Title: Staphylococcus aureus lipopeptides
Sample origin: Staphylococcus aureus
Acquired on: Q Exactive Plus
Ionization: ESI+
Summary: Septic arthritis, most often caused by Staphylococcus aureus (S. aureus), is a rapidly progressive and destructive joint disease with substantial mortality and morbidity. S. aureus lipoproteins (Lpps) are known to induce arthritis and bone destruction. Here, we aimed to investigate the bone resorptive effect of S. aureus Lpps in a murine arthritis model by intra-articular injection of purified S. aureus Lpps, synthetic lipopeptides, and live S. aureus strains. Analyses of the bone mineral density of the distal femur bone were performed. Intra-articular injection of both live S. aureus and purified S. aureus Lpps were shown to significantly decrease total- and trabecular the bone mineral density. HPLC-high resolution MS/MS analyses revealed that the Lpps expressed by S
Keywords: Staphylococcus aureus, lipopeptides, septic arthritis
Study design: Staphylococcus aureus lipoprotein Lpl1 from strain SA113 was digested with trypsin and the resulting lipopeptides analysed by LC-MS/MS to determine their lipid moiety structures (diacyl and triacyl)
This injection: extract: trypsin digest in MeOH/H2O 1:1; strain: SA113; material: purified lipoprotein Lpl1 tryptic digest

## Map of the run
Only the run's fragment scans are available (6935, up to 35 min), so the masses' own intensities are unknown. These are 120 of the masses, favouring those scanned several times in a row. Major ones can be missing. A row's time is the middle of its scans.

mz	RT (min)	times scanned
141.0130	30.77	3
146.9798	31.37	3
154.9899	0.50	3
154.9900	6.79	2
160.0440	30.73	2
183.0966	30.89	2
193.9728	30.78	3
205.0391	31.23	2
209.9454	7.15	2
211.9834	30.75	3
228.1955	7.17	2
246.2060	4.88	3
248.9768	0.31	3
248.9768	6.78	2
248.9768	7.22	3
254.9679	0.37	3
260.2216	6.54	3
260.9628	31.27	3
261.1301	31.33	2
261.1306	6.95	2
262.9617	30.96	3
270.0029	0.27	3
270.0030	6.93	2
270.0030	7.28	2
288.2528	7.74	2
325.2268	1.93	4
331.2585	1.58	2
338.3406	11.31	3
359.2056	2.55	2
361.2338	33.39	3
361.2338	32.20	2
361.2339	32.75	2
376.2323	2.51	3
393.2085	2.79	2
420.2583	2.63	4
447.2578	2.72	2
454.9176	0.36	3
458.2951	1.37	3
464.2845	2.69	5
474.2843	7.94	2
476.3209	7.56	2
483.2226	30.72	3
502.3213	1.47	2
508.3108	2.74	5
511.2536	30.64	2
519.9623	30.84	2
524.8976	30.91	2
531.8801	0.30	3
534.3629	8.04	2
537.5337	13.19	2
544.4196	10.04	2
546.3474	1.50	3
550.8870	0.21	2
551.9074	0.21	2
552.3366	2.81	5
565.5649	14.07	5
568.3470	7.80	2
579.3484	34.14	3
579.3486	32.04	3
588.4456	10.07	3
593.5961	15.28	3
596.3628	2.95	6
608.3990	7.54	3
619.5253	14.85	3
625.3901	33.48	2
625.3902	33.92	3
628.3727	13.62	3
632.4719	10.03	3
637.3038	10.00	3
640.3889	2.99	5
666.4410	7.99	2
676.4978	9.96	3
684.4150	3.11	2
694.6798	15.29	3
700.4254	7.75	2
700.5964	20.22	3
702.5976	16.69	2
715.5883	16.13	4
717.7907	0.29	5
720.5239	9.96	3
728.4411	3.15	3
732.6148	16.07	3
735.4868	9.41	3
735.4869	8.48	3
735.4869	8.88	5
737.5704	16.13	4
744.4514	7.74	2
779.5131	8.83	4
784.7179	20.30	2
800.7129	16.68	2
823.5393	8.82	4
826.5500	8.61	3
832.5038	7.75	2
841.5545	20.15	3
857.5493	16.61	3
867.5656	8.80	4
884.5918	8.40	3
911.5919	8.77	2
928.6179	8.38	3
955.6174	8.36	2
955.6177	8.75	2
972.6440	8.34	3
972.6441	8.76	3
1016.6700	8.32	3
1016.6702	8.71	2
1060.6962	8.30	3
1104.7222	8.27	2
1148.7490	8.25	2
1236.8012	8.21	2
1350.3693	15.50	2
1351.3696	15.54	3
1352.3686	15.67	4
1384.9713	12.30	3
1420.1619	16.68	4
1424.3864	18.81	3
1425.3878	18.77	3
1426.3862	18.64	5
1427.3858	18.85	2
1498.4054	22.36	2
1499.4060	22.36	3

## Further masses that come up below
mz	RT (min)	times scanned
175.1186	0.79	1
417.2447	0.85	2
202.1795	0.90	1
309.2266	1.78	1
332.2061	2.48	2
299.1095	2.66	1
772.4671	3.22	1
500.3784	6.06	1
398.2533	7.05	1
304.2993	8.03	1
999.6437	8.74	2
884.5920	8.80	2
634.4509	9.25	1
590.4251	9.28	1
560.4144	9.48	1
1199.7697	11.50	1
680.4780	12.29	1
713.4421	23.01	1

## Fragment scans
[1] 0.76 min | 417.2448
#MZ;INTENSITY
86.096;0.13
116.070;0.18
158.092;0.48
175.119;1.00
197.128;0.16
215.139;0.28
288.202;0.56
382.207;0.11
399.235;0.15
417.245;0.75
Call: [M+H]+ of C17H32N6O6; a weak lead is isoleucylglutamylarginine, CCC(C)C(N)C(=O)NC(CCC(=O)O)C(=O)NC(CCCN=C(N)N)C(=O)O or something close to it. (p = 0.52). Class: Polypeptides.
Assigned peaks: 417.245 = C17H33N6O6+ precursor; 399.235 = C17H31N6O5+ (loss of H2O); 382.207 = C17H28N5O5+ (loss of H2O + NH3); 288.202 = C12H26N5O3+ (loss of C5H7NO3); 215.139 = C10H19N2O3+; 197.128 = C10H17N2O2+; 175.119 = C6H15N4O2+; 158.092 = C6H12N3O2+; 116.070 = C5H10NO2+; 86.096 = C5H12N+

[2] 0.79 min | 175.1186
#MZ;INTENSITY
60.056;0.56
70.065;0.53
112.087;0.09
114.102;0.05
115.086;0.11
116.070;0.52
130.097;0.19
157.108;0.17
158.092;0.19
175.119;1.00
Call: C6H14N4O2, seen as [M+H]+. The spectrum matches Arginine, N=C(N)NCCCC(N)C(=O)O (MSI level 2). Compound class: Organic acids and derivatives > Carboxylic acids and derivatives.
Assigned peaks: 175.119 = C6H15N4O2+ precursor; 158.092 = C6H12N3O2+ (loss of NH3); 157.108 = C6H13N4O+ (loss of H2O); 130.097 = C5H12N3O+ (loss of CH3NO); 116.070 = C5H10NO2+ (piece *CCCC(N)C(=O)O); 115.086 = C5H11N2O+ (loss of CH4N2O); 114.102 = C5H12N3+ (loss of CH3NO2); 112.087 = C5H10N3+ (loss of CH5NO2); 70.065 = C4H8N+ (loss of C2H7N3O2)

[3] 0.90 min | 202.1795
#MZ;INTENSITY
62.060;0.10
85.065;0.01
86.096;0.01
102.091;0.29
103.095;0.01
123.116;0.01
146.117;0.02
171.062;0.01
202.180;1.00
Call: Likely 4-Hydroxy-1-(2-hydroxyethyl)-2,2,6,6-tetramethylpiperidine, CC1(C)CC(O)CC(C)(C)N1CCO (C11H23NO2, [M+H]+). (p = 0.78). Class: Piperidines.
Ranked candidates for C11H23NO2 [M+H]+: 4-Hydroxy-1-(2-hydroxyethyl)-2,2,6,6-tetramethylpiperidine, CC1(C)CC(O)CC(C)(C)N1CCO: 78%; 1-(2-hydroxyethyl)-2,2,5,6-tetramethylpiperidin-4-ol, CC1C(O)CC(C)(C)N(CCO)C1C: 4%; 1-(2-hydroxyethyl)-2,2,5,5-tetramethylpiperidin-4-ol, CC1(C)CN(CCO)C(C)(C)CC1O: 4%; not listed: 14%
Assigned peaks: 202.180 = C11H24NO2+ precursor; 146.117 = C7H16NO2+ (loss of C4H8); 123.116 = C9H15+; 102.091 = C5H12NO+ (loss of C6H12O); 85.065 = C5H9O+ (loss of C6H15NO); 62.060 = C2H8NO+ (loss of C9H16O)

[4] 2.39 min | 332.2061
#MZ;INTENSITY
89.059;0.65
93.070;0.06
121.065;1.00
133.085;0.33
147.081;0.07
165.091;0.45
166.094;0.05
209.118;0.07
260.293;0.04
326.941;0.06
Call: Likely 2-[2-[2-[2-(2-phenoxyethoxy)ethoxy]ethoxy]ethoxy]ethanol, OCCOCCOCCOCCOCCOc1ccccc1 (C16H26O6, [M+NH4]+). (p = 0.74). Class: Phenol ethers.
Ranked candidates for C16H26O6 [M+NH4]+: 2-[2-[2-[2-(2-phenoxyethoxy)ethoxy]ethoxy]ethoxy]ethanol, OCCOCCOCCOCCOCCOc1ccccc1: 74%; not listed: 26%
Assigned peaks: 165.091 = C10H13O2+ (piece *CCOCCOc1ccccc1); 133.085 = C6H13O3+ (piece *CCOCCOCCO); 121.065 = C8H9O+ (piece *CCOc1ccccc1); 93.070 = C7H9+; 89.059 = C4H9O2+ (piece *CCOCCO)

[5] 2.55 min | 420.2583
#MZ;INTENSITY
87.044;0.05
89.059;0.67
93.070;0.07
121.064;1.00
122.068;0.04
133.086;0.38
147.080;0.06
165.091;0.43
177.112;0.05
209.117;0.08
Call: Likely OCCOCCOCCOCCOCCOCCOCCOc1ccccc1 (C20H34O8, [M+NH4]+). (p = 0.78). Class: Phenol ethers.
Ranked candidates for C20H34O8 [M+NH4]+: OCCOCCOCCOCCOCCOCCOCCOc1ccccc1: 78%; not listed: 22%
Assigned peaks: 209.117 = C12H17O3+ (piece *CCOCCOCCOc1ccccc1); 177.112 = C8H17O4+ (piece *CCOCCOCCOCCO); 165.091 = C10H13O2+ (piece *CCOCCOc1ccccc1); 147.080 = C10H11O+; 133.086 = C6H13O3+ (piece *CCOCCOCCO); 121.064 = C8H9O+ (piece *CCOc1ccccc1); 93.070 = C7H9+; 89.059 = C4H9O2+ (piece *CCOCCO); 87.044 = C4H7O2+

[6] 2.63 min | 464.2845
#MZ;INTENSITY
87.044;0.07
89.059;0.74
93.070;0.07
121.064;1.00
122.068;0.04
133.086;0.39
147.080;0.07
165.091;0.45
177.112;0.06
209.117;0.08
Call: Tentatively OCCOCCOCCOCCOCCOCCOCCOCCOc1ccccc1 (C22H38O9, [M+NH4]+). (p = 0.68). Class: Phenol ethers.
Ranked candidates for C22H38O9 [M+NH4]+: OCCOCCOCCOCCOCCOCCOCCOCCOc1ccccc1: 68%; not listed: 32%
Assigned peaks: 209.117 = C12H17O3+; 177.112 = C8H17O4+; 165.091 = C10H13O2+; 147.080 = C10H11O+; 133.086 = C6H13O3+; 121.064 = C8H9O+; 93.070 = C7H9+; 89.059 = C4H9O2+; 87.044 = C4H7O2+

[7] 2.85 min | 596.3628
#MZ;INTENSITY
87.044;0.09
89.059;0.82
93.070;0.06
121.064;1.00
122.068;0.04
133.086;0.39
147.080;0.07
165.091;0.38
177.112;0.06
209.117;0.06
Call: Likely OCCOCCOCCOCCOCCOCCOCCOCCOCCOCCOCCOc1ccccc1 (C28H50O12, [M+NH4]+). (p = 0.77). Class: Phenol ethers.
Ranked candidates for C28H50O12 [M+NH4]+: OCCOCCOCCOCCOCCOCCOCCOCCOCCOCCOCCOc1ccccc1: 77%; not listed: 23%
Assigned peaks: 209.117 = C12H17O3+ (piece *CCOCCOCCOc1ccccc1); 177.112 = C8H17O4+ (piece *CCOCCOCCOCCO); 165.091 = C10H13O2+ (piece *CCOCCOc1ccccc1); 147.080 = C10H11O+; 133.086 = C6H13O3+ (piece *CCOCCOCCO); 121.064 = C8H9O+ (piece *CCOc1ccccc1); 93.070 = C7H9+; 89.059 = C4H9O2+ (piece *CCOCCO); 87.044 = C4H7O2+

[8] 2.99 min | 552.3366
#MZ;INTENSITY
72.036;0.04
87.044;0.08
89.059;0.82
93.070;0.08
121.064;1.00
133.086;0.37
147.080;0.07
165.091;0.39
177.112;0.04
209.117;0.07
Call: Likely OCCOCCOCCOCCOCCOCCOCCOCCOCCOCCOc1ccccc1 (C26H46O11, [M+NH4]+). (p = 0.74). Class: Phenol ethers.
Ranked candidates for C26H46O11 [M+NH4]+: OCCOCCOCCOCCOCCOCCOCCOCCOCCOCCOc1ccccc1: 74%; not listed: 26%
Assigned peaks: 209.117 = C12H17O3+ (piece *CCOCCOCCOc1ccccc1); 177.112 = C8H17O4+ (piece *CCOCCOCCOCCO); 165.091 = C10H13O2+ (piece *CCOCCOc1ccccc1); 147.080 = C10H11O+; 133.086 = C6H13O3+ (piece *CCOCCOCCO); 121.064 = C8H9O+ (piece *CCOc1ccccc1); 93.070 = C7H9+; 89.059 = C4H9O2+ (piece *CCOCCO); 87.044 = C4H7O2+

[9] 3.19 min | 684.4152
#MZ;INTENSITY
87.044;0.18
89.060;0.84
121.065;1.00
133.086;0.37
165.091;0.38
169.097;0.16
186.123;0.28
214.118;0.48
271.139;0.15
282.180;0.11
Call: Tentatively OCCOCCOCCOCCOCCOCCOCCOCCOCCOCCOCCOCCOCCOc1ccccc1 (C32H58O14, [M+NH4]+). (p = 0.56). Class: Phenol ethers.
Ranked candidates for C32H58O14 [M+NH4]+: OCCOCCOCCOCCOCCOCCOCCOCCOCCOCCOCCOCCOCCOc1ccccc1: 56%; not listed: 44%
Assigned peaks: 165.091 = C10H13O2+; 133.086 = C6H13O3+; 121.065 = C8H9O+; 89.060 = C4H9O2+; 87.044 = C4H7O2+

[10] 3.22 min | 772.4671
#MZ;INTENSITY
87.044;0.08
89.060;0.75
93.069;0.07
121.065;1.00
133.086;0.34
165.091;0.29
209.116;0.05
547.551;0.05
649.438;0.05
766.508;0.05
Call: Likely OCCOCCOCCOCCOCCOCCOCCOCCOCCOCCOCCOCCOCCOCCOCCOc1ccccc1 (C36H66O16, [M+NH4]+). (p = 0.71). Class: Phenol ethers.
Ranked candidates for C36H66O16 [M+NH4]+: OCCOCCOCCOCCOCCOCCOCCOCCOCCOCCOCCOCCOCCOCCOCCOc1ccccc1: 71%; not listed: 29%
Assigned peaks: 209.116 = C12H17O3+ (piece *CCOCCOCCOc1ccccc1); 165.091 = C10H13O2+ (piece *CCOCCOc1ccccc1); 133.086 = C6H13O3+ (piece *CCOCCOCCO); 121.065 = C8H9O+ (piece *CCOc1ccccc1); 93.069 = C7H9+; 89.060 = C4H9O2+ (piece *CCOCCO); 87.044 = C4H7O2+

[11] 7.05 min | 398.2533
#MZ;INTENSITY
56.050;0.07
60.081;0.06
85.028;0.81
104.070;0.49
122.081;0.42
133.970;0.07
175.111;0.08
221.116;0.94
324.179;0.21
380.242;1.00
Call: [M+H]+ of CAR 14:3;O2, C21H35NO6 (rule-based lipid annotation).
Assigned peaks: 380.242 = C21H34NO5+ (loss of H2O); 324.179 = C17H26NO5+ (loss of C4H10O); 221.116 = C13H17O3+ (loss of C8H19NO3); 175.111 = C12H15O+; 122.081 = C4H12NO3+; 104.070 = C4H10NO2+; 85.028 = C4H5O2+; 60.081 = C3H10N+; 56.050 = C3H6N+

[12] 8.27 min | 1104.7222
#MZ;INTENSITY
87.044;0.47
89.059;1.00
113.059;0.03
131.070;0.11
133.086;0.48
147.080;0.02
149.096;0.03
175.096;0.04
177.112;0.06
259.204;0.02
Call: Tentatively CC(C)(C)CC(C)(C)c1ccc(OCCOCCOCCOCCOCCOCCOCCOCCOCCOCCOCCOCCOCCOCCOCCOCCOCCOCCOCCOCCO)cc1 (C54H102O21, [M+NH4]+). (p = 0.52).
Ranked candidates for C54H102O21 [M+NH4]+: CC(C)(C)CC(C)(C)c1ccc(OCCOCCOCCOCCOCCOCCOCCOCCOCCOCCOCCOCCOCCOCCOCCOCCOCCOCCOCCOCCO)cc1: 52%; CCCCCCCCc1ccc(OCCOCCOCCOCCOCCOCCOCCOCCOCCOCCOCCOCCOCCOCCOCCOCCOCCOCCOCCOCCO)cc1: 6%; not listed: 42%
Assigned peaks: 177.112 = C8H17O4+; 175.096 = C8H15O4+; 133.086 = C6H13O3+; 131.070 = C6H11O3+; 89.059 = C4H9O2+; 87.044 = C4H7O2+

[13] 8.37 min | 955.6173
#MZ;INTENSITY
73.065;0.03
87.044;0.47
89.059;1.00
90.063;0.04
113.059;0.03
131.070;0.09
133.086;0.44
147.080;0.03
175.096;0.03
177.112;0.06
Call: [M+H]+ of C48H90O18; a weak lead is CC(C)(C)CC(C)(C)c1ccc(OCCOCCOCCOCCOCCOCCOCCOCCOCCOCCOCCOCCOCCOCCOCCOCCOCCO)cc1 or something close to it. (p = 0.50).
Ranked candidates for C48H90O18 [M+H]+: CC(C)(C)CC(C)(C)c1ccc(OCCOCCOCCOCCOCCOCCOCCOCCOCCOCCOCCOCCOCCOCCOCCOCCOCCO)cc1: 36%; CCCCCCCCc1ccc(OCCOCCOCCOCCOCCOCCOCCOCCOCCOCCOCCOCCOCCOCCOCCOCCOCCO)cc1: 6%; not listed: 58%
Assigned peaks: 177.112 = C8H17O4+; 133.086 = C6H13O3+; 131.070 = C6H11O3+; 89.059 = C4H9O2+; 87.044 = C4H7O2+

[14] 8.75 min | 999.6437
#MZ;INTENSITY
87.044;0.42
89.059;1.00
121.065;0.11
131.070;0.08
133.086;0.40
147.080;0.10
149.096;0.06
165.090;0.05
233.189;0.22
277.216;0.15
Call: [M+H]+ of C50H94O19; a weak lead is CC(C)(C)CC(C)(C)c1ccc(OCCOCCOCCOCCOCCOCCOCCOCCOCCOCCOCCOCCOCCOCCOCCOCCOCCOCCO)cc1 or something close to it. (p = 0.50).
Ranked candidates for C50H94O19 [M+H]+: CC(C)(C)CC(C)(C)c1ccc(OCCOCCOCCOCCOCCOCCOCCOCCOCCOCCOCCOCCOCCOCCOCCOCCOCCOCCO)cc1: 18%; CCCCCCCCc1ccc(OCCOCCOCCOCCOCCOCCOCCOCCOCCOCCOCCOCCOCCOCCOCCOCCOCCOCCO)cc1: 7%; not listed: 75%
Assigned peaks: 277.216 = C18H29O2+; 233.189 = C16H25O+; 165.090 = C10H13O2+; 149.096 = C10H13O+; 147.080 = C10H11O+; 133.086 = C6H13O3+; 131.070 = C6H11O3+; 121.065 = C8H9O+; 89.059 = C4H9O2+; 87.044 = C4H7O2+

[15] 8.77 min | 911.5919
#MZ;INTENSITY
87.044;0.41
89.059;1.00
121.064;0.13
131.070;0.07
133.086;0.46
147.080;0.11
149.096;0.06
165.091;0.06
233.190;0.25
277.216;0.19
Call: [M+H]+ of C46H86O17; a weak lead is CC(C)(C)CC(C)(C)c1ccc(OCCOCCOCCOCCOCCOCCOCCOCCOCCOCCOCCOCCOCCOCCOCCOCCO)cc1 or something close to it. (p = 0.50).
Ranked candidates for C46H86O17 [M+H]+: CCCCCCCCc1ccc(OCCOCCOCCOCCOCCOCCOCCOCCOCCOCCOCCOCCOCCOCCOCCOCCO)cc1: 13%; CC(C)(C)CC(C)(C)c1ccc(OCCOCCOCCOCCOCCOCCOCCOCCOCCOCCOCCOCCOCCOCCOCCOCCO)cc1: 13%; not listed: 74%
Assigned peaks: 277.216 = C18H29O2+; 233.190 = C16H25O+; 165.091 = C10H13O2+; 149.096 = C10H13O+; 147.080 = C10H11O+; 133.086 = C6H13O3+; 131.070 = C6H11O3+; 121.064 = C8H9O+; 89.059 = C4H9O2+; 87.044 = C4H7O2+

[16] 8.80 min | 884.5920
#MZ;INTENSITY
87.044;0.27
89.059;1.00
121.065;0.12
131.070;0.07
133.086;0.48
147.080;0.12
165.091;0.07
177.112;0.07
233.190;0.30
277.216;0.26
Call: Tentatively CC(C)(C)CC(C)(C)c1ccc(OCCOCCOCCOCCOCCOCCOCCOCCOCCOCCOCCOCCOCCOCCOCCO)cc1 (C44H82O16, [M+NH4]+). (p = 0.56).
Ranked candidates for C44H82O16 [M+NH4]+: CC(C)(C)CC(C)(C)c1ccc(OCCOCCOCCOCCOCCOCCOCCOCCOCCOCCOCCOCCOCCOCCOCCO)cc1: 56%; not listed: 44%
Assigned peaks: 277.216 = C18H29O2+; 233.190 = C16H25O+; 177.112 = C8H17O4+; 165.091 = C10H13O2+; 147.080 = C10H11O+; 133.086 = C6H13O3+; 131.070 = C6H11O3+; 121.065 = C8H9O+; 89.059 = C4H9O2+; 87.044 = C4H7O2+

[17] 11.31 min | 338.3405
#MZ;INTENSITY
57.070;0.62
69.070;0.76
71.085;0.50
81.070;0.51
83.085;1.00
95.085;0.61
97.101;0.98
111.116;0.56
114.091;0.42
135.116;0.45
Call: Lipid FA 22:1 amide (C22H43NO, [M+H]+), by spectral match. (fatty acid amide).
Assigned peaks: 135.116 = C10H15+; 114.091 = C6H12NO+; 111.116 = C8H15+; 97.101 = C7H13+; 95.085 = C7H11+; 83.085 = C6H11+; 81.070 = C6H9+; 71.085 = C5H11+; 69.070 = C5H9+; 57.070 = C4H9+

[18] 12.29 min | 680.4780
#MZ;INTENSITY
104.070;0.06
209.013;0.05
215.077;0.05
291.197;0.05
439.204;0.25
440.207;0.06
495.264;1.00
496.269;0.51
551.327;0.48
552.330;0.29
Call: [M+NH4]+ of C42H63O4P; a weak lead is Tris(2,4-di-tert-butylphenyl)phosphate, CC(C)(C)c1ccc(OP(=O)(Oc2ccc(C(C)(C)C)cc2C(C)(C)C)Oc2ccc(C(C)(C)C)cc2C(C)(C)C)c(C(C)(C)C)c1 or something close to it. (p = 0.65).
Ranked candidates for C42H63O4P [M+NH4]+: Tris(2,4-di-tert-butylphenyl)phosphate, CC(C)(C)c1ccc(OP(=O)(Oc2ccc(C(C)(C)C)cc2C(C)(C)C)Oc2ccc(C(C)(C)C)cc2C(C)(C)C)c(C(C)(C)C)c1: 43%; tris(3,5-ditert-butylphenyl) phosphate, CC(C)(C)c1cc(OP(=O)(Oc2cc(C(C)(C)C)cc(C(C)(C)C)c2)Oc2cc(C(C)(C)C)cc(C(C)(C)C)c2)cc(C(C)(C)C)c1: 5%; not listed: 52%
Assigned peaks: 551.327 = C34H48O4P+ (loss of C8H19N); 495.264 = C30H40O4P+ (loss of C12H27N)

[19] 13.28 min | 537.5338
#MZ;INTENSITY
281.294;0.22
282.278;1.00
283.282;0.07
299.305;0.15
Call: [M+H]+ of C34H68N2O2; a weak lead is N-[2-(hexadecanoylamino)ethyl]hexadecanamide, CCCCCCCCCCCCCCCC(=O)NCCNC(=O)CCCCCCCCCCCCCCC or something close to it. (p = 0.68). Class: Fatty Acyls.
Assigned peaks: 299.305 = C18H39N2O+; 282.278 = C18H36NO+; 281.294 = C18H37N2+

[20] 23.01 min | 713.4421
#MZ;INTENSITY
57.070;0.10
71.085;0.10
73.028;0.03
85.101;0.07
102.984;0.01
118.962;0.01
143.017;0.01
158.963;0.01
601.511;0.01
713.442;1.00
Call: Likely Octoxynol-11, CC(C)(C)CC(C)(C)c1ccc(OCCOCCOCCOCCOCCOCCOCCOCCOCCOCCOCCO)cc1 (C36H66O12, [M+Na]+). (p = 0.71). Class: Benzene and substituted derivatives. This ion alone may not settle the call.
Assigned peaks: 713.442 = C36H66NaO12+ precursor; 85.101 = C6H13+; 73.028 = C3H5O2+; 71.085 = C5H11+ (piece *CC(C)(C)C); 57.070 = C4H9+ (piece *C(C)(C)C)

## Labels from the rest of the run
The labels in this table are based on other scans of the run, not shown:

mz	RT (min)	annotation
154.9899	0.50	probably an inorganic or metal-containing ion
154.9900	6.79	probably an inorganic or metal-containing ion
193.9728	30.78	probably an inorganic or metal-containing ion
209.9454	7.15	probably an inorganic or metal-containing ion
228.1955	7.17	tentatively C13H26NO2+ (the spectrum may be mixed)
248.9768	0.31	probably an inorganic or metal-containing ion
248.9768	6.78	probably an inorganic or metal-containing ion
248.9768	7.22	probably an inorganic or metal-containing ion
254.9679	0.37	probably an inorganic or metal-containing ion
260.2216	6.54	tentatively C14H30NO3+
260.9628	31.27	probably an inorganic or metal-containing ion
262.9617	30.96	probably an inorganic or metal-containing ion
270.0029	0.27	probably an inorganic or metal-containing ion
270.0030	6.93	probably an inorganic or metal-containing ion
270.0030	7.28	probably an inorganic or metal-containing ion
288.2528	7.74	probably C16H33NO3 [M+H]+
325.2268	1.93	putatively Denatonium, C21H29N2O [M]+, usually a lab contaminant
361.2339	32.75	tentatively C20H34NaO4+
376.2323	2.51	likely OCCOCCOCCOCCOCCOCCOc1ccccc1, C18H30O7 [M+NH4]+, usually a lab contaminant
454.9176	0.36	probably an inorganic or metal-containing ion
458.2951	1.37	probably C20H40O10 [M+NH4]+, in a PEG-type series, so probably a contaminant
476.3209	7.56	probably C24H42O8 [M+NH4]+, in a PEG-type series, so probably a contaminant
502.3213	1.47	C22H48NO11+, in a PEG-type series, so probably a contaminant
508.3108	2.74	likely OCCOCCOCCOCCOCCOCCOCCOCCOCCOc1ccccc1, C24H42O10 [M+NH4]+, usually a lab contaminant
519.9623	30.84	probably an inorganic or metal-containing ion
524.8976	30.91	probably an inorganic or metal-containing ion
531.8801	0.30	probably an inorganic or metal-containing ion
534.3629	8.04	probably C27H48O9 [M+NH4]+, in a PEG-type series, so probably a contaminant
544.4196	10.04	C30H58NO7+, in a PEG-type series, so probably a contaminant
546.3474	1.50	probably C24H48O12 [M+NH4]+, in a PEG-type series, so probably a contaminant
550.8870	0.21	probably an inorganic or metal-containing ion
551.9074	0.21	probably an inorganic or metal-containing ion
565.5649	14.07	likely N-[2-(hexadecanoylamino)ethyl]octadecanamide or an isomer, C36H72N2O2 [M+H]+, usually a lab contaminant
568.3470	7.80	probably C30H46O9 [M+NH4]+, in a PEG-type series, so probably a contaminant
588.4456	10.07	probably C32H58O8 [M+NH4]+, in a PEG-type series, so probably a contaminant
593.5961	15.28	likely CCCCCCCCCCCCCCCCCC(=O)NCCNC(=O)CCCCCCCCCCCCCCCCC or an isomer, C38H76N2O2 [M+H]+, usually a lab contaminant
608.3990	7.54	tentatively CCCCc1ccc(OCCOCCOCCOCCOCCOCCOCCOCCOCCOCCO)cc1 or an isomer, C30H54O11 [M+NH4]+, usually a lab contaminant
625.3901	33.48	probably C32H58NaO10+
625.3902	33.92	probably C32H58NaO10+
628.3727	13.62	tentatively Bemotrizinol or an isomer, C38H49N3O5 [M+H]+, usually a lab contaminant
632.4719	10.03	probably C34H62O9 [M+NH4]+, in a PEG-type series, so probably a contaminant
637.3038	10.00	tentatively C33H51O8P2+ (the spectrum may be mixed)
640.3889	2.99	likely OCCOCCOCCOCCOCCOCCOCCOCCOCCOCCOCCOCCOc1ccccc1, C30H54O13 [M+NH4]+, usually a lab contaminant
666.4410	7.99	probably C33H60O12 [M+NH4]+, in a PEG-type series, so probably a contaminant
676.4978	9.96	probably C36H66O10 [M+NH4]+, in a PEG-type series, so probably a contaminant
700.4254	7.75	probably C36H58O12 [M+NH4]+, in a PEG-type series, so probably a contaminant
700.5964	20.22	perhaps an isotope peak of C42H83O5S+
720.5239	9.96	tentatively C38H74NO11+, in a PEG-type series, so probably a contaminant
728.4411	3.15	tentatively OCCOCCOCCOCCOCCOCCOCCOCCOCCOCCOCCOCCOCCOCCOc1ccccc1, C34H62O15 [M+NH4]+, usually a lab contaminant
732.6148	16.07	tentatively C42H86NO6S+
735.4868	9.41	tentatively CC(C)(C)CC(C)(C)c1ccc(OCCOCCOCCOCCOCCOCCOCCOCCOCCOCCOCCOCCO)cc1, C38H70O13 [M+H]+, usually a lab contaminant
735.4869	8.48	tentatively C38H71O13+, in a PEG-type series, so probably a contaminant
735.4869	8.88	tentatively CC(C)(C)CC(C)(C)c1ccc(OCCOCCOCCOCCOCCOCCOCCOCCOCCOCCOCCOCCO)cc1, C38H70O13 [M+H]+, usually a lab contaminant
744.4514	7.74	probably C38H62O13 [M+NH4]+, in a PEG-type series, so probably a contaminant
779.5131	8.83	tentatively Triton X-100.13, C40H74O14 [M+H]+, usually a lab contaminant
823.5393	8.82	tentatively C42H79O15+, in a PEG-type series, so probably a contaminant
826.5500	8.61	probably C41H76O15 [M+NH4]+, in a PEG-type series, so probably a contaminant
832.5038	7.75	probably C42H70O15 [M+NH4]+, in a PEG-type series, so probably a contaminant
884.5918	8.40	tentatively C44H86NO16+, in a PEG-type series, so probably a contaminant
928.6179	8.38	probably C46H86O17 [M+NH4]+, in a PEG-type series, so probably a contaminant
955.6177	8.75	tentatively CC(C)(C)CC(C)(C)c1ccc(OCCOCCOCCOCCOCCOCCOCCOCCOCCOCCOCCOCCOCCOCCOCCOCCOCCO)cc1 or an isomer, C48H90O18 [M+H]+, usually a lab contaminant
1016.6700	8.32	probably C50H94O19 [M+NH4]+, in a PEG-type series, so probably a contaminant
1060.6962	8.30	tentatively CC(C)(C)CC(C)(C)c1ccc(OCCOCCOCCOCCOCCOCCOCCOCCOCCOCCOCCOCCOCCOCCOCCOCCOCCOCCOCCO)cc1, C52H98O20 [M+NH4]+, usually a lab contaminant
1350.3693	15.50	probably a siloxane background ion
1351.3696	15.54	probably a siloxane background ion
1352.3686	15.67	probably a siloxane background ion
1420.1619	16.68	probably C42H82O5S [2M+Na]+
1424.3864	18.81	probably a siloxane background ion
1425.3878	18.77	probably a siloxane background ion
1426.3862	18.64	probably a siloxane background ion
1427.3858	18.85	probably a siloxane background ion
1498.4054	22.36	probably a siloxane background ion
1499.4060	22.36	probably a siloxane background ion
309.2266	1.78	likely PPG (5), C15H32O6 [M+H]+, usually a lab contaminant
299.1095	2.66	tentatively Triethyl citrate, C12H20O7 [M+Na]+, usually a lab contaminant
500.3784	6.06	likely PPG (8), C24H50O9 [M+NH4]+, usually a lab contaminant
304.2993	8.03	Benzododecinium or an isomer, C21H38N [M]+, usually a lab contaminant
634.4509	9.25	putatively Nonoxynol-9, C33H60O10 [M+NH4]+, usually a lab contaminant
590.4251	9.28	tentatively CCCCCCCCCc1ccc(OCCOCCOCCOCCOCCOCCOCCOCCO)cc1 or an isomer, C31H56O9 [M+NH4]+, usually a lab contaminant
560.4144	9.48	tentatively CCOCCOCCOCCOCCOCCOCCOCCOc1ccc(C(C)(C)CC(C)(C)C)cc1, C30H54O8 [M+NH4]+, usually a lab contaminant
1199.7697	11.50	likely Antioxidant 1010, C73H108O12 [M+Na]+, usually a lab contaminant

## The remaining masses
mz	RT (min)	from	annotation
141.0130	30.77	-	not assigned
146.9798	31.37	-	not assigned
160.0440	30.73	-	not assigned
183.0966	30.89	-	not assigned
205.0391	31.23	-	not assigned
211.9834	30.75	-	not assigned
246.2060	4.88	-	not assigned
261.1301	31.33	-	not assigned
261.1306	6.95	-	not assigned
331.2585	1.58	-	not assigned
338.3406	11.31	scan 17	putatively FA 22:1 amide, C22H43NO [M+H]+, usually a lab contaminant
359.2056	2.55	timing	probably [M+H]+ of the molecule that gives 376.2323 (likely OCCOCCOCCOCCOCCOCCOc1ccccc1), usually a lab contaminant
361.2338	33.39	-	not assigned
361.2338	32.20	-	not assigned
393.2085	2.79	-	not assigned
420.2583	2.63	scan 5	likely OCCOCCOCCOCCOCCOCCOCCOc1ccccc1, C20H34O8 [M+NH4]+, usually a lab contaminant
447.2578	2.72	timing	probably [M+H]+ of the molecule that gives 464.2845 (tentatively OCCOCCOCCOCCOCCOCCOCCOCCOc1ccccc1), usually a lab contaminant
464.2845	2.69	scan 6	tentatively OCCOCCOCCOCCOCCOCCOCCOCCOc1ccccc1, C22H38O9 [M+NH4]+, usually a lab contaminant
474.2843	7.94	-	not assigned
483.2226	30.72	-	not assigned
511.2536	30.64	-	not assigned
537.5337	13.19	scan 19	tentatively N-[2-(hexadecanoylamino)ethyl]hexadecanamide or an isomer, C34H68N2O2 [M+H]+, usually a lab contaminant
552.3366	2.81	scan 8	likely OCCOCCOCCOCCOCCOCCOCCOCCOCCOCCOc1ccccc1, C26H46O11 [M+NH4]+, usually a lab contaminant
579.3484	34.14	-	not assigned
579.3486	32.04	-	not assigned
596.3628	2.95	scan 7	likely OCCOCCOCCOCCOCCOCCOCCOCCOCCOCCOCCOc1ccccc1, C28H50O12 [M+NH4]+, usually a lab contaminant
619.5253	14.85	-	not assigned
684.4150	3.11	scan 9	tentatively OCCOCCOCCOCCOCCOCCOCCOCCOCCOCCOCCOCCOCCOc1ccccc1, C32H58O14 [M+NH4]+, usually a lab contaminant
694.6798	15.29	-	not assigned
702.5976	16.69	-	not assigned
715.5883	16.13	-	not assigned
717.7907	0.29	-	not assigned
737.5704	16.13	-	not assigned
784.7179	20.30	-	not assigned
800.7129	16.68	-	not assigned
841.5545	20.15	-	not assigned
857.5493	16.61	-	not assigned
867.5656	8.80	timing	probably [M+H]+ of the molecule that gives 884.5920 (C44H82O16), usually a lab contaminant
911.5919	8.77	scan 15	tentatively CC(C)(C)CC(C)(C)c1ccc(OCCOCCOCCOCCOCCOCCOCCOCCOCCOCCOCCOCCOCCOCCOCCOCCO)cc1 or an isomer, C46H86O17 [M+H]+, usually a lab contaminant
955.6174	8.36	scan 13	tentatively CC(C)(C)CC(C)(C)c1ccc(OCCOCCOCCOCCOCCOCCOCCOCCOCCOCCOCCOCCOCCOCCOCCOCCOCCO)cc1 or an isomer, C48H90O18 [M+H]+, usually a lab contaminant
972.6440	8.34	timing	probably [M+NH4]+ of the molecule that gives 955.6174 (C48H90O18), usually a lab contaminant
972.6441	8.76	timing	probably [M+NH4]+ of the molecule that gives 955.6177 (C48H90O18), usually a lab contaminant
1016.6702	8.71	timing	probably [M+NH4]+ of the molecule that gives 999.6437 (C50H94O19), usually a lab contaminant
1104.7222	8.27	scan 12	tentatively CC(C)(C)CC(C)(C)c1ccc(OCCOCCOCCOCCOCCOCCOCCOCCOCCOCCOCCOCCOCCOCCOCCOCCOCCOCCOCCOCCO)cc1, C54H102O21 [M+NH4]+, usually a lab contaminant
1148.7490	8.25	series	probably an ethoxylated polymer, in a series with steps of C2H4O
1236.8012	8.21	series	probably an ethoxylated polymer, in a series with steps of C2H4O
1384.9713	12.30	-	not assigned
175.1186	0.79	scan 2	putatively Arginine, C6H14N4O2 [M+H]+
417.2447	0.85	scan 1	tentatively isoleucylglutamylarginine or an isomer, C17H32N6O6 [M+H]+
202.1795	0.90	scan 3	likely 4-Hydroxy-1-(2-hydroxyethyl)-2,2,6,6-tetramethylpiperidine, C11H23NO2 [M+H]+, usually a lab contaminant
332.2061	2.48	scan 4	likely 2-[2-[2-[2-(2-phenoxyethoxy)ethoxy]ethoxy]ethoxy]ethanol, C16H26O6 [M+NH4]+, usually a lab contaminant
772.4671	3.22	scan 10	likely OCCOCCOCCOCCOCCOCCOCCOCCOCCOCCOCCOCCOCCOCCOCCOc1ccccc1, C36H66O16 [M+NH4]+, usually a lab contaminant
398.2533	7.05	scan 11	CAR 14:3;O2, C21H35NO6 [M+H]+
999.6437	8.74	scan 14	tentatively CC(C)(C)CC(C)(C)c1ccc(OCCOCCOCCOCCOCCOCCOCCOCCOCCOCCOCCOCCOCCOCCOCCOCCOCCOCCO)cc1 or an isomer, C50H94O19 [M+H]+, usually a lab contaminant
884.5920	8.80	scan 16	tentatively CC(C)(C)CC(C)(C)c1ccc(OCCOCCOCCOCCOCCOCCOCCOCCOCCOCCOCCOCCOCCOCCOCCO)cc1, C44H82O16 [M+NH4]+, usually a lab contaminant
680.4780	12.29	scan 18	tentatively Tris(2,4-di-tert-butylphenyl)phosphate or an isomer, C42H63O4P [M+NH4]+, usually a lab contaminant
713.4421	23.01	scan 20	likely Octoxynol-11, C36H66O12 [M+Na]+, usually a lab contaminant

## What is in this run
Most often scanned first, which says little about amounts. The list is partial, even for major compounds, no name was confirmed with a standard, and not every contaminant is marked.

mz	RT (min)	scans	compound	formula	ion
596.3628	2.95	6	likely OCCOCCOCCOCCOCCOCCOCCOCCOCCOCCOCCOc1ccccc1, usually a lab contaminant	C28H50O12	[M+NH4]+
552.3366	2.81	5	likely OCCOCCOCCOCCOCCOCCOCCOCCOCCOCCOc1ccccc1, usually a lab contaminant	C26H46O11	[M+NH4]+
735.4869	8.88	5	tentatively CC(C)(C)CC(C)(C)c1ccc(OCCOCCOCCOCCOCCOCCOCCOCCOCCOCCOCCOCCO)cc1, usually a lab contaminant	C38H70O13	[M+H]+
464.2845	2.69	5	tentatively OCCOCCOCCOCCOCCOCCOCCOCCOc1ccccc1, usually a lab contaminant	C22H38O9	[M+NH4]+
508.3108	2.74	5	likely OCCOCCOCCOCCOCCOCCOCCOCCOCCOc1ccccc1, usually a lab contaminant	C24H42O10	[M+NH4]+
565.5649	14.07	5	likely N-[2-(hexadecanoylamino)ethyl]octadecanamide or an isomer, usually a lab contaminant	C36H72N2O2	[M+H]+
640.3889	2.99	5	likely OCCOCCOCCOCCOCCOCCOCCOCCOCCOCCOCCOCCOc1ccccc1, usually a lab contaminant	C30H54O13	[M+NH4]+
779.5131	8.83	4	tentatively Triton X-100.13, usually a lab contaminant	C40H74O14	[M+H]+
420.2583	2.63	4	likely OCCOCCOCCOCCOCCOCCOCCOc1ccccc1, usually a lab contaminant	C20H34O8	[M+NH4]+
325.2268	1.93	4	putatively Denatonium, usually a lab contaminant	C21H29N2O	[M]+
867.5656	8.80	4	tentatively CC(C)(C)CC(C)(C)c1ccc(OCCOCCOCCOCCOCCOCCOCCOCCOCCOCCOCCOCCOCCOCCOCCO)cc1, usually a lab contaminant	C44H82O16	probably [M+H]+
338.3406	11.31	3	putatively FA 22:1 amide, usually a lab contaminant	C22H43NO	[M+H]+
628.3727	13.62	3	tentatively Bemotrizinol or an isomer, usually a lab contaminant	C38H49N3O5	[M+H]+
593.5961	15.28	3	likely CCCCCCCCCCCCCCCCCC(=O)NCCNC(=O)CCCCCCCCCCCCCCCCC or an isomer, usually a lab contaminant	C38H76N2O2	[M+H]+
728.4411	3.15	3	tentatively OCCOCCOCCOCCOCCOCCOCCOCCOCCOCCOCCOCCOCCOCCOc1ccccc1, usually a lab contaminant	C34H62O15	[M+NH4]+
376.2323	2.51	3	likely OCCOCCOCCOCCOCCOCCOc1ccccc1, usually a lab contaminant	C18H30O7	[M+NH4]+
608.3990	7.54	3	tentatively CCCCc1ccc(OCCOCCOCCOCCOCCOCCOCCOCCOCCOCCO)cc1 or an isomer, usually a lab contaminant	C30H54O11	[M+NH4]+
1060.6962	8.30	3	tentatively CC(C)(C)CC(C)(C)c1ccc(OCCOCCOCCOCCOCCOCCOCCOCCOCCOCCOCCOCCOCCOCCOCCOCCOCCOCCOCCO)cc1, usually a lab contaminant	C52H98O20	[M+NH4]+
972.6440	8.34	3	tentatively CC(C)(C)CC(C)(C)c1ccc(OCCOCCOCCOCCOCCOCCOCCOCCOCCOCCOCCOCCOCCOCCOCCOCCOCCO)cc1 or an isomer, usually a lab contaminant	C48H90O18	probably [M+NH4]+
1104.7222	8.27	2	tentatively CC(C)(C)CC(C)(C)c1ccc(OCCOCCOCCOCCOCCOCCOCCOCCOCCOCCOCCOCCOCCOCCOCCOCCOCCOCCOCCOCCO)cc1, usually a lab contaminant	C54H102O21	[M+NH4]+
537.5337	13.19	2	tentatively N-[2-(hexadecanoylamino)ethyl]hexadecanamide or an isomer, usually a lab contaminant	C34H68N2O2	[M+H]+
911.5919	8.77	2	tentatively CC(C)(C)CC(C)(C)c1ccc(OCCOCCOCCOCCOCCOCCOCCOCCOCCOCCOCCOCCOCCOCCOCCOCCO)cc1 or an isomer, usually a lab contaminant	C46H86O17	[M+H]+
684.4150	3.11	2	tentatively OCCOCCOCCOCCOCCOCCOCCOCCOCCOCCOCCOCCOCCOc1ccccc1, usually a lab contaminant	C32H58O14	[M+NH4]+
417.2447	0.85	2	tentatively isoleucylglutamylarginine or an isomer	C17H32N6O6	[M+H]+
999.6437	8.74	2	tentatively CC(C)(C)CC(C)(C)c1ccc(OCCOCCOCCOCCOCCOCCOCCOCCOCCOCCOCCOCCOCCOCCOCCOCCOCCOCCO)cc1 or an isomer, usually a lab contaminant	C50H94O19	[M+H]+
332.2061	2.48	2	likely 2-[2-[2-[2-(2-phenoxyethoxy)ethoxy]ethoxy]ethoxy]ethanol, usually a lab contaminant	C16H26O6	[M+NH4]+
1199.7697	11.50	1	likely Antioxidant 1010, usually a lab contaminant	C73H108O12	[M+Na]+
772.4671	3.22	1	likely OCCOCCOCCOCCOCCOCCOCCOCCOCCOCCOCCOCCOCCOCCOCCOc1ccccc1, usually a lab contaminant	C36H66O16	[M+NH4]+
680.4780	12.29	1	tentatively Tris(2,4-di-tert-butylphenyl)phosphate or an isomer, usually a lab contaminant	C42H63O4P	[M+NH4]+
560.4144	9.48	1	tentatively CCOCCOCCOCCOCCOCCOCCOCCOc1ccc(C(C)(C)CC(C)(C)C)cc1, usually a lab contaminant	C30H54O8	[M+NH4]+
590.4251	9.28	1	tentatively CCCCCCCCCc1ccc(OCCOCCOCCOCCOCCOCCOCCOCCO)cc1 or an isomer, usually a lab contaminant	C31H56O9	[M+NH4]+
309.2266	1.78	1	likely PPG (5), usually a lab contaminant	C15H32O6	[M+H]+
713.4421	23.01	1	likely Octoxynol-11, usually a lab contaminant	C36H66O12	[M+Na]+
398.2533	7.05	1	CAR 14:3;O2	C21H35NO6	[M+H]+
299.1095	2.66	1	tentatively Triethyl citrate, usually a lab contaminant	C12H20O7	[M+Na]+
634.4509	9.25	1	putatively Nonoxynol-9, usually a lab contaminant	C33H60O10	[M+NH4]+
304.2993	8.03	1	Benzododecinium or an isomer, usually a lab contaminant	C21H38N	[M]+
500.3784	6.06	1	likely PPG (8), usually a lab contaminant	C24H50O9	[M+NH4]+
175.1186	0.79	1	putatively Arginine	C6H14N4O2	[M+H]+
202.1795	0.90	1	likely 4-Hydroxy-1-(2-hydroxyethyl)-2,2,6,6-tetramethylpiperidine, usually a lab contaminant	C11H23NO2	[M+H]+